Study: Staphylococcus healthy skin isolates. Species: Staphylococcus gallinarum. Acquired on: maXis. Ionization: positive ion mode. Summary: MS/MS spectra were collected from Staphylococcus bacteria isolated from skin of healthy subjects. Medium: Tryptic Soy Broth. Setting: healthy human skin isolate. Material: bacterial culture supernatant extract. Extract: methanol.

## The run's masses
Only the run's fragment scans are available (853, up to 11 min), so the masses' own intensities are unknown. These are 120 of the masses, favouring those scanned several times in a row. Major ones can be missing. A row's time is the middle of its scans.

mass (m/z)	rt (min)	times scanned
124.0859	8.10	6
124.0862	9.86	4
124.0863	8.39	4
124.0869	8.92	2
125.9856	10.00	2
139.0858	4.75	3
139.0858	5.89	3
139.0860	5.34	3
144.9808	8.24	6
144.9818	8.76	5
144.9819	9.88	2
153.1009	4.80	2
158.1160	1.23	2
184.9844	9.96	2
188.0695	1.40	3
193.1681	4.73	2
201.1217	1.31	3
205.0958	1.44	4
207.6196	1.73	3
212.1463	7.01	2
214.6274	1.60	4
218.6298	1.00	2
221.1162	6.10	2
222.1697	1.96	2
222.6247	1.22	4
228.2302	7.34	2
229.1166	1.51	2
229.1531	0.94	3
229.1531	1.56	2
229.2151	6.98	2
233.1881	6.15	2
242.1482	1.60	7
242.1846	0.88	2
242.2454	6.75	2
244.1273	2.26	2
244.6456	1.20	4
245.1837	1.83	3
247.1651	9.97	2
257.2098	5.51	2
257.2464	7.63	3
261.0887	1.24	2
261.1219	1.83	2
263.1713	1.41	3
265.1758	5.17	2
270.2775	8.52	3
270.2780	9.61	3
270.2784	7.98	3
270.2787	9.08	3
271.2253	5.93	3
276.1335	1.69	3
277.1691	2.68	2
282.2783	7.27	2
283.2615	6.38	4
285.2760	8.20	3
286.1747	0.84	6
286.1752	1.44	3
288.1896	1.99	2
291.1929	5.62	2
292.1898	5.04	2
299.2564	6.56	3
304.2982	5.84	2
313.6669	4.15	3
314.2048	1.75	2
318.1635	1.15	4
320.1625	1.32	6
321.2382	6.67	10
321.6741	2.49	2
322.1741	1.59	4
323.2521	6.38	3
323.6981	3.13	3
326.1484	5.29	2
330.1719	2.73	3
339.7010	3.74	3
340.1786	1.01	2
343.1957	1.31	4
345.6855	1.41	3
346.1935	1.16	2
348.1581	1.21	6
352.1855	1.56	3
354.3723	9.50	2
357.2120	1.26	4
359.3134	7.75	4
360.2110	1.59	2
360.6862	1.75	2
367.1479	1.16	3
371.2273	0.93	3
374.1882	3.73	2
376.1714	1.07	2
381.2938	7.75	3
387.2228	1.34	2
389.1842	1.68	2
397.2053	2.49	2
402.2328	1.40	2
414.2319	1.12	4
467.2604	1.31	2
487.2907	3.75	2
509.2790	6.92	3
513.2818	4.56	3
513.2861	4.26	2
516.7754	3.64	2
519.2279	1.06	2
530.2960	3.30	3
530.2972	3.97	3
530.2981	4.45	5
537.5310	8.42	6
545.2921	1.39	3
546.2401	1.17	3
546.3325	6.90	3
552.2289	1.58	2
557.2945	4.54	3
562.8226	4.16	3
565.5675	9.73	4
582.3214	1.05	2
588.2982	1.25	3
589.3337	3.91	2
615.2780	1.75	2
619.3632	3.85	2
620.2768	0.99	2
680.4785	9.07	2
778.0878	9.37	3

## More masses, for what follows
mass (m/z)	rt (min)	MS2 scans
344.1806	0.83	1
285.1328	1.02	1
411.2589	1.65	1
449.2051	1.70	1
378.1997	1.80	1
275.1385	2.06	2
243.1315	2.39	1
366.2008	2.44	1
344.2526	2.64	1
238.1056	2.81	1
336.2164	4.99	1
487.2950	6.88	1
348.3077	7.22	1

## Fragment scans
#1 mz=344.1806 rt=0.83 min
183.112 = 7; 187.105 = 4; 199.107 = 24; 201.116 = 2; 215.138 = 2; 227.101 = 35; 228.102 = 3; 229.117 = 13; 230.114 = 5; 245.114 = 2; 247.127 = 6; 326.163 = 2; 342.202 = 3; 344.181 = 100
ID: [M+H]+ of C15H25N3O6; a weak lead is Pro-Glu-Val, CC(C)C(NC(=O)C(CCC(=O)O)NC(=O)C1CCCN1)C(=O)O or something close to it. Class: Carboxylic acids and derivatives.
Fragment ions:
m/z 183.112 C9H15N2O2+ loss of C6H11NO4
m/z 187.105 C8H15N2O3+ loss of C7H11NO3
m/z 199.107 C9H15N2O3+ loss of C6H11NO3
m/z 215.138 C10H19N2O3+ loss of C5H7NO3
m/z 227.101 C10H15N2O4+ loss of C5H11NO2
m/z 228.102 C14H14NO2+
m/z 229.117 C10H17N2O4+ loss of C5H9NO2
m/z 230.114 C9H16N3O4+ loss of C6H10O2
m/z 245.114 C10H17N2O5+ loss of C5H9NO
m/z 247.127 C10H19N2O5+ loss of C5H7NO
m/z 344.181 C15H26N3O6+ precursor

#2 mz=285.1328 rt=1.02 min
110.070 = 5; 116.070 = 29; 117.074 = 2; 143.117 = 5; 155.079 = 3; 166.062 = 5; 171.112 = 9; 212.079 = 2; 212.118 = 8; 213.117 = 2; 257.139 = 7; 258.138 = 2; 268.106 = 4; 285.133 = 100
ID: [M+H]+ of C15H16N4O2; a weak lead is CYCLO(-HIS-PHE), O=C1NC(Cc2cnc[nH]2)C(=O)NC1Cc1ccccc1 or something close to it.
Fragment ions:
m/z 110.070 C5H8N3+ loss of C10H9NO2
m/z 116.070 C5H10NO2+ loss of C10H7N3
m/z 166.062 C7H8N3O2+ loss of C8H9N
m/z 212.118 C13H14N3+ loss of C2H3NO2
m/z 257.139 C14H17N4O+ loss of CO
m/z 268.106 C15H14N3O2+ loss of NH3
m/z 285.133 C15H17N4O2+ precursor

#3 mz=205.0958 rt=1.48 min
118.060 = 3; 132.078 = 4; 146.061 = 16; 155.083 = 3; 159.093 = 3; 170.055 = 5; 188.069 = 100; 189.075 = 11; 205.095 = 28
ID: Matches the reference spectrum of Tryptophan. Formula C11H12N2O2, ion [M+H]+, structure c1[nH]c2ccccc2c1CC(N)C(=O)O. The spectrum does not separate it from O=C(O)CNCc1c[nH]c2ccccc12. (Organoheterocyclic compounds / Indoles and derivatives).
Fragment ions:
m/z 146.061 C9H8NO+ loss of C2H5NO
m/z 188.069 C11H10NO2+ loss of NH3
m/z 205.095 C11H13N2O2+ precursor

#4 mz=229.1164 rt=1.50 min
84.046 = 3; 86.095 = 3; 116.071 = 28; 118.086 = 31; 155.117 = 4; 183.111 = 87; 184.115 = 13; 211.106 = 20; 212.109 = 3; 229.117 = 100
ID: C10H16N2O4, [M+H]+: Pyroglutamylvaline or an isomer (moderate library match). OC(=O)C(NC(=O)C1CCC(=O)N1)C(C)C. Belongs to Organic acids and derivatives > Carboxylic acids and derivatives.
Fragment ions:
m/z 86.095 C5H12N+ loss of C5H5NO4
m/z 116.071 C5H10NO2+ loss of C5H7NO2
m/z 118.086 C5H12NO2+ loss of C5H5NO2
m/z 155.117 C8H15N2O+ loss of C2H2O3
m/z 183.111 C9H15N2O2+ loss of CH2O2
m/z 211.106 C10H15N2O3+ loss of H2O
m/z 229.117 C10H17N2O4+ precursor

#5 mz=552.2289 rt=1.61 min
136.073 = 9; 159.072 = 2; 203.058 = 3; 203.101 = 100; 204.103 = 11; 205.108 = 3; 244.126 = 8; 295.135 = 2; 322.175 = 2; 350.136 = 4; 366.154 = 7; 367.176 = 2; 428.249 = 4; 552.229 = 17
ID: [M+H]+ of C24H33N5O10; a weak lead is CC(NC(=O)C(N)CC(=O)O)C(=O)NC(Cc1ccc(O)cc1)C(=O)N1CCCC1C(=O)NC(CO)C(=O)O or something close to it. Class: Polypeptides.
Fragment ions:
m/z 203.101 C8H15N2O4+
m/z 244.126 C5H18N5O6+
m/z 552.229 C24H34N5O10+ precursor

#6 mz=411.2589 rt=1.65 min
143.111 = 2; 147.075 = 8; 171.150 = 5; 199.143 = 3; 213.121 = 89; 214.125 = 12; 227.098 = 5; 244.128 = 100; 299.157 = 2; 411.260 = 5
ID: [M+H]+ of C20H34N4O5; probably CC(C)C(N)C(=O)NC(C(=O)N1CCCC1C(=O)N1CCCC1C(=O)O)C(C)C or a near isomer. Class: Polypeptides.
Fragment ions:
m/z 147.075 C5H11N2O3+
m/z 171.150 C9H19N2O+
m/z 244.128 C10H18N3O4+ loss of C10H17NO
m/z 411.260 C20H35N4O5+ precursor

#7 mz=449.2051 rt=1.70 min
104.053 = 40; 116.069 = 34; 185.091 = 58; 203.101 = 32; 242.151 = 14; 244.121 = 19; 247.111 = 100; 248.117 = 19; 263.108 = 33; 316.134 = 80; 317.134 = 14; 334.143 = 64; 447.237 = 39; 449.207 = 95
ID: [M+H]+ of C18H32N4O7S; a weak lead is CSCCC(NC(=O)C(NC(=O)C(N)C(C)O)C(C)O)C(=O)N1CCCC1C(=O)O or something close to it. Class: Carboxylic acids and derivatives.
Ranked candidates for C18H32N4O7S [M+H]+:
CSCCC(NC(=O)C(NC(=O)C(N)C(C)O)C(C)O)C(=O)N1CCCC1C(=O)O 0.38
other 0.62
Fragment ions:
m/z 104.053 C4H10NS+
m/z 116.069 C5H10NO2+
m/z 185.091 C8H13N2O3+
m/z 203.101 C8H15N2O4+
m/z 242.151 C11H20N3O3+
m/z 247.111 C10H19N2O3S+
m/z 316.134 C13H22N3O4S+ loss of C5H11NO3
m/z 449.207 C18H33N4O7S+ precursor

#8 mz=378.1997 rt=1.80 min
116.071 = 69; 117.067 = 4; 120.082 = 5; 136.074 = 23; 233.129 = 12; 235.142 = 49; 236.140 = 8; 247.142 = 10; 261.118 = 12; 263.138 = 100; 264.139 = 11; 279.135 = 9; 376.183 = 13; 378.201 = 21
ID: [M+H]+ of C19H27N3O5; a weak lead is Tyr-Val-Pro, CC(C)C(NC(=O)C(N)Cc1ccc(O)cc1)C(=O)N1CCCC1C(=O)O or something close to it. Class: Carboxylic acids and derivatives.
Fragment ions:
m/z 116.071 C5H10NO2+
m/z 117.067 C4H9N2O2+
m/z 120.082 C8H10N+
m/z 233.129 C13H17N2O2+ loss of C6H11NO3
m/z 236.140 C12H18N3O2+ loss of C7H10O3
m/z 247.142 C14H19N2O2+ loss of C5H9NO3
m/z 263.138 C14H19N2O3+ loss of C5H9NO2
m/z 279.135 C14H19N2O4+ loss of C5H9NO
m/z 378.201 C19H28N3O5+ precursor

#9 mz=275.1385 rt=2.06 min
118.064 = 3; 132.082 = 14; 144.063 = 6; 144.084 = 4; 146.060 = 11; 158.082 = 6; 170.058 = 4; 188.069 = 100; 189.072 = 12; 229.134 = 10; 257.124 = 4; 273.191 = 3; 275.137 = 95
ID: [M+H]+ of C15H18N2O3; a weak lead is 3-(1H-indol-3-yl)-2-(2-methylpropanamido)propanoic acid, CC(C)C(=O)NC(Cc1c[nH]c2ccccc12)C(=O)O or something close to it.
Fragment ions:
m/z 132.082 C9H10N+ loss of C6H9NO3
m/z 146.060 C9H8NO+ loss of C6H11NO2
m/z 158.082 C7H12NO3+ loss of C8H7N
m/z 188.069 C11H10NO2+ loss of C4H9NO
m/z 229.134 C14H17N2O+ loss of CH2O2
m/z 275.137 C15H19N2O3+ precursor

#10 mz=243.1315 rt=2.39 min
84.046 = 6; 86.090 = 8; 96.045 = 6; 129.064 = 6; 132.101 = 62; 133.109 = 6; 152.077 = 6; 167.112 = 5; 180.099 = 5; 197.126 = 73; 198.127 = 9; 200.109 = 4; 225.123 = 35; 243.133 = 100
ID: [M+H]+ of C11H18N2O4; a weak lead is Pyroglutamylleucine, CC(C)CC(NC(=O)C1CCC(=O)N1)C(=O)O or something close to it. Class: Carboxylic acids and derivatives.
Ranked candidates for C11H18N2O4 [M+H]+:
Pyroglutamylleucine, CC(C)CC(NC(=O)C1CCC(=O)N1)C(=O)O 0.43
PyroglutamylIsoleucine, CCC(C)C(NC(=O)C1CCC(=O)N1)C(=O)O 0.09
other 0.48
Fragment ions:
m/z 84.046 C4H6NO+ loss of C7H13NO3
m/z 96.045 C5H6NO+ loss of C6H13NO3
m/z 132.101 C6H14NO2+ loss of C5H5NO2
m/z 197.126 C10H17N2O2+ loss of CH2O2
m/z 225.123 C11H17N2O3+ loss of H2O
m/z 243.133 C11H19N2O4+ precursor

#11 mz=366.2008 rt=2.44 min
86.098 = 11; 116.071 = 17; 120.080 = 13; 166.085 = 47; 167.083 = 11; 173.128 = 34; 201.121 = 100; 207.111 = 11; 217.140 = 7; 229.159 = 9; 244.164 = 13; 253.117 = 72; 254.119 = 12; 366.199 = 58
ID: [M+H]+ of C18H27N3O5; a weak lead is Leu-Ser-Phe, CC(C)CC(N)C(=O)NC(CO)C(=O)NC(Cc1ccccc1)C(=O)O or something close to it. Class: Polypeptides. A better scan would help confirm this.
Ranked candidates for C18H27N3O5 [M+H]+:
Leu-Ser-Phe, CC(C)CC(N)C(=O)NC(CO)C(=O)NC(Cc1ccccc1)C(=O)O 0.29
Ile-Ser-Phe, CCC(C)C(N)C(=O)NC(CO)C(=O)NC(Cc1ccccc1)C(=O)O 0.09
other 0.62
Fragment ions:
m/z 86.098 C5H12N+
m/z 116.071 C5H10NO2+
m/z 120.080 C8H10N+
m/z 166.085 C9H12NO2+
m/z 167.083 C8H11N2O2+ loss of C10H17NO3
m/z 173.128 C8H17N2O2+ loss of C10H11NO3
m/z 201.121 C9H17N2O3+ loss of C9H11NO2
m/z 207.111 C11H15N2O2+ loss of C7H13NO3
m/z 229.159 C16H21O+ loss of C2H7N3O4
m/z 244.164 C11H22N3O3+ loss of C7H6O2
m/z 253.117 C12H17N2O4+ loss of C6H11NO
m/z 366.199 C18H28N3O5+ precursor

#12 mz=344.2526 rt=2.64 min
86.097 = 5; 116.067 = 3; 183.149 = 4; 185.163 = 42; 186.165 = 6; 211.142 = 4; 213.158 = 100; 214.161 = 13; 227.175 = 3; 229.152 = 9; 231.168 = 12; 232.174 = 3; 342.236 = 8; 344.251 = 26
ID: [M+H]+ of C17H33N3O4; a weak lead is Ile-Val-Leu, CCC(C)C(N)C(=O)NC(C(=O)NC(CC(C)C)C(=O)O)C(C)C or something close to it. Class: Polypeptides.
Fragment ions:
m/z 86.097 C5H12N+
m/z 183.149 C10H19N2O+ loss of C7H15NO3
m/z 185.163 C10H21N2O+ loss of C7H13NO3
m/z 213.158 C11H21N2O2+ loss of C6H13NO2
m/z 229.152 C11H21N2O3+ loss of C6H13NO
m/z 231.168 C11H23N2O3+ loss of C6H11NO
m/z 344.251 C17H34N3O4+ precursor

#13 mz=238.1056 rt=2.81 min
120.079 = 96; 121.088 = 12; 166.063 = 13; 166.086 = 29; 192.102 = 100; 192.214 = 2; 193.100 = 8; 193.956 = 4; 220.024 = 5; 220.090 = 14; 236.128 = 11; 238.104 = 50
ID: [M+H]+ of C12H15NO4; best candidate, uncertain: N-lactoyl-phenylalanine, CC(O)C(=O)NC(Cc1ccccc1)C(=O)O. Class: Carboxylic acids and derivatives.
Ranked candidates for C12H15NO4 [M+H]+:
N-lactoyl-phenylalanine, CC(O)C(=O)NC(Cc1ccccc1)C(=O)O 0.60
3-hydroxypropionyl phenylalanine, O=C(CCO)NC(Cc1ccccc1)C(=O)O 0.07
other 0.33
Fragment ions:
m/z 120.079 C8H10N+ loss of C4H6O4
m/z 166.063 C12H8N+
m/z 166.086 C9H12NO2+ loss of C3H4O2
m/z 192.102 C11H14NO2+ loss of CH2O2
m/z 238.104 C12H16NO4+ precursor

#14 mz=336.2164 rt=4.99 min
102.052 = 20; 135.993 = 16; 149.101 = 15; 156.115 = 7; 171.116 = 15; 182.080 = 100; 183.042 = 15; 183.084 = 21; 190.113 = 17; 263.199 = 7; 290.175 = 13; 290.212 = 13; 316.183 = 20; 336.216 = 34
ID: [M+H]+ of C19H29NO4; best candidate, uncertain: C10:0 N-Acyl Tyrosine, CCCCCCCCCC(=O)NC(Cc1ccc(O)cc1)C(=O)O. A better scan would help confirm this.
Ranked candidates for C19H29NO4 [M+H]+:
C10:0 N-Acyl Tyrosine, CCCCCCCCCC(=O)NC(Cc1ccc(O)cc1)C(=O)O 0.53
other 0.47
Fragment ions:
m/z 171.116 C13H15+ loss of C6H15NO4
m/z 182.080 C9H12NO3+ loss of C10H18O
m/z 183.042 C12H7O2+
m/z 263.199 C17H27O2+ loss of C2H3NO2
m/z 290.175 C17H24NO3+ loss of C2H6O
m/z 290.212 C18H28NO2+ loss of CH2O2
m/z 336.216 C19H30NO4+ precursor

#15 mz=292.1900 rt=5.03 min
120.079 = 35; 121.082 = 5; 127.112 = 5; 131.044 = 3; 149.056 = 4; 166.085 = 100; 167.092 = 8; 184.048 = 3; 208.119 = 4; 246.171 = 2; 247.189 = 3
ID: Formula C17H25NO3, ion [M+H]+. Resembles Phe-C8:0 (CCCCCCCC(=O)NC(Cc1ccccc1)C(=O)O) but not peak for peak; possibly an isomer.
Fragment ions:
m/z 127.112 C8H15O+ loss of C9H11NO2
m/z 166.085 C9H12NO2+ loss of C8H14O

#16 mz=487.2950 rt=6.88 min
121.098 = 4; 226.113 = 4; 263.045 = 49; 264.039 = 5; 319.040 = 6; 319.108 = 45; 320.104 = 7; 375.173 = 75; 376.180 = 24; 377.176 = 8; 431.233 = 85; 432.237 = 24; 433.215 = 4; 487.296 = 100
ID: [M+H]+ of C29H43O4P; best candidate, uncertain: CC(C)(C)c1cc2c(c(C(C)(C)C)c1)OP(=O)(O)Oc1c(cc(C(C)(C)C)cc1C(C)(C)C)C2. Class: Organic phosphoric acids and derivatives.
Ranked candidates for C29H43O4P [M+H]+:
CC(C)(C)c1cc2c(c(C(C)(C)C)c1)OP(=O)(O)Oc1c(cc(C(C)(C)C)cc1C(C)(C)C)C2 0.54
COP1(=O)Oc2c(cc(C(C)(C)C)cc2C(C)(C)C)-c2cc(C(C)(C)C)cc(C(C)(C)C)c2O1 0.03
CC(C)(C)c1cc(C(C)(C)C)c2cc1Cc1cc(c(C(C)(C)C)cc1C(C)(C)C)OP(=O)(O)O2 0.03
other 0.40
Fragment ions:
m/z 263.045 C13H12O4P+
m/z 319.108 C17H20O4P+ loss of C12H24
m/z 375.173 C21H28O4P+ loss of C8H16
m/z 431.233 C25H36O4P+ loss of C4H8
m/z 487.296 C29H44O4P+ precursor

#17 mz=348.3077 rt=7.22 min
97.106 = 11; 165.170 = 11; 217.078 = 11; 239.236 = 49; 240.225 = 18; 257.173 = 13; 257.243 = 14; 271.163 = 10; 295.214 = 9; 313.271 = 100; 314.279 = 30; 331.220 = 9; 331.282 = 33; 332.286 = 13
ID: A weak lead: MG 16:0, C19H38O4, [M+NH4]+. A better scan would help confirm this.
Fragment ions:
m/z 239.236 C16H31O+
m/z 313.271 C19H37O3+ loss of H2O + NH3
m/z 331.282 C19H39O4+ loss of NH3

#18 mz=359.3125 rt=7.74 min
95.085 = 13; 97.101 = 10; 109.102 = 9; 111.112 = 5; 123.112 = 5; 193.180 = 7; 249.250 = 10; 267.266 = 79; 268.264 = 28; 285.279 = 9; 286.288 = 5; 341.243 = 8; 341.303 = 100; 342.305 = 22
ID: Likely the lipid MG 18:0 (C21H42O4, [M+H]+).
Fragment ions:
m/z 95.085 C7H11+
m/z 97.101 C7H13+
m/z 109.102 C8H13+
m/z 267.266 C18H35O+ loss of C3H8O3
m/z 285.279 C18H37O2+ loss of C3H6O2
m/z 341.303 C21H41O3+ loss of H2O

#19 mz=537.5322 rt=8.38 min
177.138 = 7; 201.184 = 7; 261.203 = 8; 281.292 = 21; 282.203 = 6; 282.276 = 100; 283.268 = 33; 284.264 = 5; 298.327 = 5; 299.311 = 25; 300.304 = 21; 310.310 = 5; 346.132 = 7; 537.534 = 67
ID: [M+H]+ of C34H68N2O2; a weak lead is N-[2-(hexadecanoylamino)ethyl]hexadecanamide, CCCCCCCCCCCCCCCC(=O)NCCNC(=O)CCCCCCCCCCCCCCC or something close to it. Class: Fatty Acyls. A better scan would help confirm this.
Fragment ions:
m/z 177.138 C11H17N2+
m/z 201.184 C12H25O2+
m/z 281.292 C18H37N2+
m/z 282.276 C18H36NO+
m/z 310.310 C20H40NO+
m/z 537.534 C34H69N2O2+ precursor

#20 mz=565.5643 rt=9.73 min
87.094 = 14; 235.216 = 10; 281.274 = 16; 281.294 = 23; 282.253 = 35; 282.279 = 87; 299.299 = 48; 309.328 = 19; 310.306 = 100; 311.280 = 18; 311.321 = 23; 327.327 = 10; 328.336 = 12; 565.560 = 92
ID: [M+H]+ of C36H72N2O2; probably N-[2-(hexadecanoylamino)ethyl]octadecanamide, CCCCCCCCCCCCCCCCCC(=O)NCCNC(=O)CCCCCCCCCCCCCCC or a near isomer. Class: Fatty Acyls. A better scan would help confirm this.
Fragment ions:
m/z 235.216 C15H27N2+
m/z 281.294 C18H37N2+
m/z 282.279 C18H36NO+
m/z 309.328 C20H41N2+
m/z 310.306 C20H40NO+
m/z 327.327 C21H43O2+
m/z 565.560 C36H73N2O2+ precursor

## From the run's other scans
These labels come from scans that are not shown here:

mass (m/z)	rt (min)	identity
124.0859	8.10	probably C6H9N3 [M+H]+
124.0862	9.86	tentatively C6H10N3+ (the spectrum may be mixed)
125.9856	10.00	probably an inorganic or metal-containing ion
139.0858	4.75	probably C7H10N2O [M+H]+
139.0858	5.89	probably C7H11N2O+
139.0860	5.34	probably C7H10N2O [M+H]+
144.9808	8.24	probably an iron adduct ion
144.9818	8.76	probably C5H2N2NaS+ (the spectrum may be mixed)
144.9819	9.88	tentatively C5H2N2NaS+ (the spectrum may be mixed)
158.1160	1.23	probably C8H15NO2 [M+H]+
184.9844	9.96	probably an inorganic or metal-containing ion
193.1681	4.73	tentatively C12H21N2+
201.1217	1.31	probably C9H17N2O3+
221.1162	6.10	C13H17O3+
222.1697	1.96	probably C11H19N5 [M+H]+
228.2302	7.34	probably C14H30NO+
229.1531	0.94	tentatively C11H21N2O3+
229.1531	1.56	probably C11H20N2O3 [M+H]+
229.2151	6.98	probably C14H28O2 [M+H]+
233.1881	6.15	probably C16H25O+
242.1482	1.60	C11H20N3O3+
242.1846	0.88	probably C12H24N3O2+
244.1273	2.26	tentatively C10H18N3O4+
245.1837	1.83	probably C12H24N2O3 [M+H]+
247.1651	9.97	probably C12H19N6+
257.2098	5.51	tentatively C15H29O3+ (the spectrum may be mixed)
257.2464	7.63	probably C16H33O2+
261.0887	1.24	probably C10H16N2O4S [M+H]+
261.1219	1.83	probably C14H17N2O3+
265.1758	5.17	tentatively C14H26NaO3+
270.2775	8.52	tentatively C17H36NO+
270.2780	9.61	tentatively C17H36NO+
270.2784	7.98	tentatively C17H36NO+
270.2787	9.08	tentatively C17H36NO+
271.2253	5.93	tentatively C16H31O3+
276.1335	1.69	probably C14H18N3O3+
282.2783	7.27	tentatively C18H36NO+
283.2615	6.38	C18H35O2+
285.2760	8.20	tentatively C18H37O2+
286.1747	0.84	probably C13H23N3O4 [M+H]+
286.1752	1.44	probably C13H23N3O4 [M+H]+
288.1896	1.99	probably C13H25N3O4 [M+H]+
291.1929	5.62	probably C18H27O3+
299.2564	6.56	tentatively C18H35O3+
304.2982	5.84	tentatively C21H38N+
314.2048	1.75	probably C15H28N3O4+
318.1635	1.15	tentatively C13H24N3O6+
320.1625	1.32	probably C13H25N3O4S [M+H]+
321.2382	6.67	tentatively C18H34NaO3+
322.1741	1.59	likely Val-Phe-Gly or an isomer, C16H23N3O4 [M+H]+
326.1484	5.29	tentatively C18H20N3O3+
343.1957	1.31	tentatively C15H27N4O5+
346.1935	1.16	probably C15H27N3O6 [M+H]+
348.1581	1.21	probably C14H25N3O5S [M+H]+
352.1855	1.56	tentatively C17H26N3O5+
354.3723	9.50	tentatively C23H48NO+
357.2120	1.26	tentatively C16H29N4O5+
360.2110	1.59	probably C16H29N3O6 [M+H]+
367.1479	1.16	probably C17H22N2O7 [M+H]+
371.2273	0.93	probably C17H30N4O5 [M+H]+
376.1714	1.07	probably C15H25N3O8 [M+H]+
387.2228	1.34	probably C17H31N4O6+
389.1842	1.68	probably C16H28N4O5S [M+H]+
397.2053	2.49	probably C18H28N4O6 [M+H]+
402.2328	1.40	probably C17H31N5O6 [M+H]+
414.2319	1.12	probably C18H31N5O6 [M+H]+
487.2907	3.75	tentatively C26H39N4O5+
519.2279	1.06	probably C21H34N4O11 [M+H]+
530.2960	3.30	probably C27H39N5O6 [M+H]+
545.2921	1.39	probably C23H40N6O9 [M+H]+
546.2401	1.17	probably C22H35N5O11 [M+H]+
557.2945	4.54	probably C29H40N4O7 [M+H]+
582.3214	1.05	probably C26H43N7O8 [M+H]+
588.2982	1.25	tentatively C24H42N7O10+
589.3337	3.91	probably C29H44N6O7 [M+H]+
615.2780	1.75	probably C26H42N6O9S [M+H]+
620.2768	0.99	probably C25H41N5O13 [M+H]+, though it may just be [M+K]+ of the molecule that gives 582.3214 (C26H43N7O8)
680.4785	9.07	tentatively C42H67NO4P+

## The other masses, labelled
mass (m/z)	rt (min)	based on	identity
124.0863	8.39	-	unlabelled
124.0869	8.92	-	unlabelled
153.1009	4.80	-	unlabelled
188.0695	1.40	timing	probably [M+H-NH3]+ of the molecule that gives 205.0958 (putatively Tryptophan or an isomer)
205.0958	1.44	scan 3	putatively Tryptophan or an isomer, C11H12N2O2 [M+H]+
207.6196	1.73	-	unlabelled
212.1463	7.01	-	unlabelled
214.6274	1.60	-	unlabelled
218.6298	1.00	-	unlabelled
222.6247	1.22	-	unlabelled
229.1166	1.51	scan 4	tentatively Pyroglutamylvaline or an isomer, C10H16N2O4 [M+H]+
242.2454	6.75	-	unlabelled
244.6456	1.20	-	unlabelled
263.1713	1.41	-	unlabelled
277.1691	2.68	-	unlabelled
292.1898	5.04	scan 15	tentatively Phe-C8:0 or an isomer, C17H25NO3 [M+H]+
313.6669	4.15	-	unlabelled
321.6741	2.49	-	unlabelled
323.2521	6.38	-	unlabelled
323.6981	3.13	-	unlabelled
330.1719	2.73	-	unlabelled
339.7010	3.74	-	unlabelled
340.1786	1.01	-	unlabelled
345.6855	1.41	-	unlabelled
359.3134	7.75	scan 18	likely MG 18:0, C21H42O4 [M+H]+
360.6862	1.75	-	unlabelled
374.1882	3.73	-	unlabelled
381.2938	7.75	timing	probably [M+Na]+ of the molecule that gives 359.3134 (likely MG 18:0)
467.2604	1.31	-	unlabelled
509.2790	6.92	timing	probably [M+Na]+ of the molecule that gives 487.2950 (C29H43O4P), usually a lab contaminant
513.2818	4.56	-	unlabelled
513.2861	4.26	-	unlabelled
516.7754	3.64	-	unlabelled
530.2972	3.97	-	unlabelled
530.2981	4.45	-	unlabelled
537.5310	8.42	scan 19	tentatively N-[2-(hexadecanoylamino)ethyl]hexadecanamide or an isomer, C34H68N2O2 [M+H]+, usually a lab contaminant
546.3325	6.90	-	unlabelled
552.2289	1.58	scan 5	tentatively CC(NC(=O)C(N)CC(=O)O)C(=O)NC(Cc1ccc(O)cc1)C(=O)N1CCCC1C(=O)NC(CO)C(=O)O or an isomer, C24H33N5O10 [M+H]+
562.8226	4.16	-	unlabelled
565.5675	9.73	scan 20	likely N-[2-(hexadecanoylamino)ethyl]octadecanamide or an isomer, C36H72N2O2 [M+H]+, usually a lab contaminant
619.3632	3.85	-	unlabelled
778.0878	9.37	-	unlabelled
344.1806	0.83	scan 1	tentatively Pro-Glu-Val or an isomer, C15H25N3O6 [M+H]+
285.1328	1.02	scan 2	tentatively CYCLO(-HIS-PHE) or an isomer, C15H16N4O2 [M+H]+
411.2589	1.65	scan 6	likely CC(C)C(N)C(=O)NC(C(=O)N1CCCC1C(=O)N1CCCC1C(=O)O)C(C)C or an isomer, C20H34N4O5 [M+H]+
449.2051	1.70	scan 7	tentatively CSCCC(NC(=O)C(NC(=O)C(N)C(C)O)C(C)O)C(=O)N1CCCC1C(=O)O or an isomer, C18H32N4O7S [M+H]+
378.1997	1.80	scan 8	tentatively Tyr-Val-Pro or an isomer, C19H27N3O5 [M+H]+
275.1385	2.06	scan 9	tentatively 3-(1H-indol-3-yl)-2-(2-methylpropanamido)propanoic acid or an isomer, C15H18N2O3 [M+H]+
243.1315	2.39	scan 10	tentatively Pyroglutamylleucine or an isomer, C11H18N2O4 [M+H]+
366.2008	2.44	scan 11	tentatively Leu-Ser-Phe or an isomer, C18H27N3O5 [M+H]+
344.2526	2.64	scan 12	tentatively Ile-Val-Leu or an isomer, C17H33N3O4 [M+H]+
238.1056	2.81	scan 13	tentatively N-lactoyl-phenylalanine, C12H15NO4 [M+H]+
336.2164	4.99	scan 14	tentatively C10:0 N-Acyl Tyrosine, C19H29NO4 [M+H]+
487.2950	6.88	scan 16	tentatively CC(C)(C)c1cc2c(c(C(C)(C)C)c1)OP(=O)(O)Oc1c(cc(C(C)(C)C)cc1C(C)(C)C)C2, C29H43O4P [M+H]+, usually a lab contaminant
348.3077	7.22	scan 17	tentatively MG 16:0, C19H38O4 [M+NH4]+

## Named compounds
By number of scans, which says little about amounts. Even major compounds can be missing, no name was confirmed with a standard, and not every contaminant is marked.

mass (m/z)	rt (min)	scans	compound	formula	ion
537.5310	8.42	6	tentatively N-[2-(hexadecanoylamino)ethyl]hexadecanamide or an isomer, usually a lab contaminant	C34H68N2O2	[M+H]+
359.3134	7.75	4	likely MG 18:0	C21H42O4	[M+H]+
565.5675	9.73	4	likely N-[2-(hexadecanoylamino)ethyl]octadecanamide or an isomer, usually a lab contaminant	C36H72N2O2	[M+H]+
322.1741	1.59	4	likely Val-Phe-Gly or an isomer	C16H23N3O4	[M+H]+
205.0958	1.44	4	putatively Tryptophan or an isomer	C11H12N2O2	[M+H]+
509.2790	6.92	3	tentatively CC(C)(C)c1cc2c(c(C(C)(C)C)c1)OP(=O)(O)Oc1c(cc(C(C)(C)C)cc1C(C)(C)C)C2, usually a lab contaminant	C29H43O4P	probably [M+Na]+
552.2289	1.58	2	tentatively CC(NC(=O)C(N)CC(=O)O)C(=O)NC(Cc1ccc(O)cc1)C(=O)N1CCCC1C(=O)NC(CO)C(=O)O or an isomer	C24H33N5O10	[M+H]+
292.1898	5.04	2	tentatively Phe-C8:0 or an isomer	C17H25NO3	[M+H]+
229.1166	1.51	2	tentatively Pyroglutamylvaline or an isomer	C10H16N2O4	[M+H]+
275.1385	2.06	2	tentatively 3-(1H-indol-3-yl)-2-(2-methylpropanamido)propanoic acid or an isomer	C15H18N2O3	[M+H]+
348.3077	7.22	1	tentatively MG 16:0	C19H38O4	[M+NH4]+
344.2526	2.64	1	tentatively Ile-Val-Leu or an isomer	C17H33N3O4	[M+H]+
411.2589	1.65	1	likely CC(C)C(N)C(=O)NC(C(=O)N1CCCC1C(=O)N1CCCC1C(=O)O)C(C)C or an isomer	C20H34N4O5	[M+H]+
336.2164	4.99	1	tentatively C10:0 N-Acyl Tyrosine	C19H29NO4	[M+H]+
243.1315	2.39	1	tentatively Pyroglutamylleucine or an isomer	C11H18N2O4	[M+H]+
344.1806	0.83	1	tentatively Pro-Glu-Val or an isomer	C15H25N3O6	[M+H]+
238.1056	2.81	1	tentatively N-lactoyl-phenylalanine	C12H15NO4	[M+H]+
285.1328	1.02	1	tentatively CYCLO(-HIS-PHE) or an isomer	C15H16N4O2	[M+H]+
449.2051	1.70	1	tentatively CSCCC(NC(=O)C(NC(=O)C(N)C(C)O)C(C)O)C(=O)N1CCCC1C(=O)O or an isomer	C18H32N4O7S	[M+H]+
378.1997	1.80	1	tentatively Tyr-Val-Pro or an isomer	C19H27N3O5	[M+H]+
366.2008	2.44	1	tentatively Leu-Ser-Phe or an isomer	C18H27N3O5	[M+H]+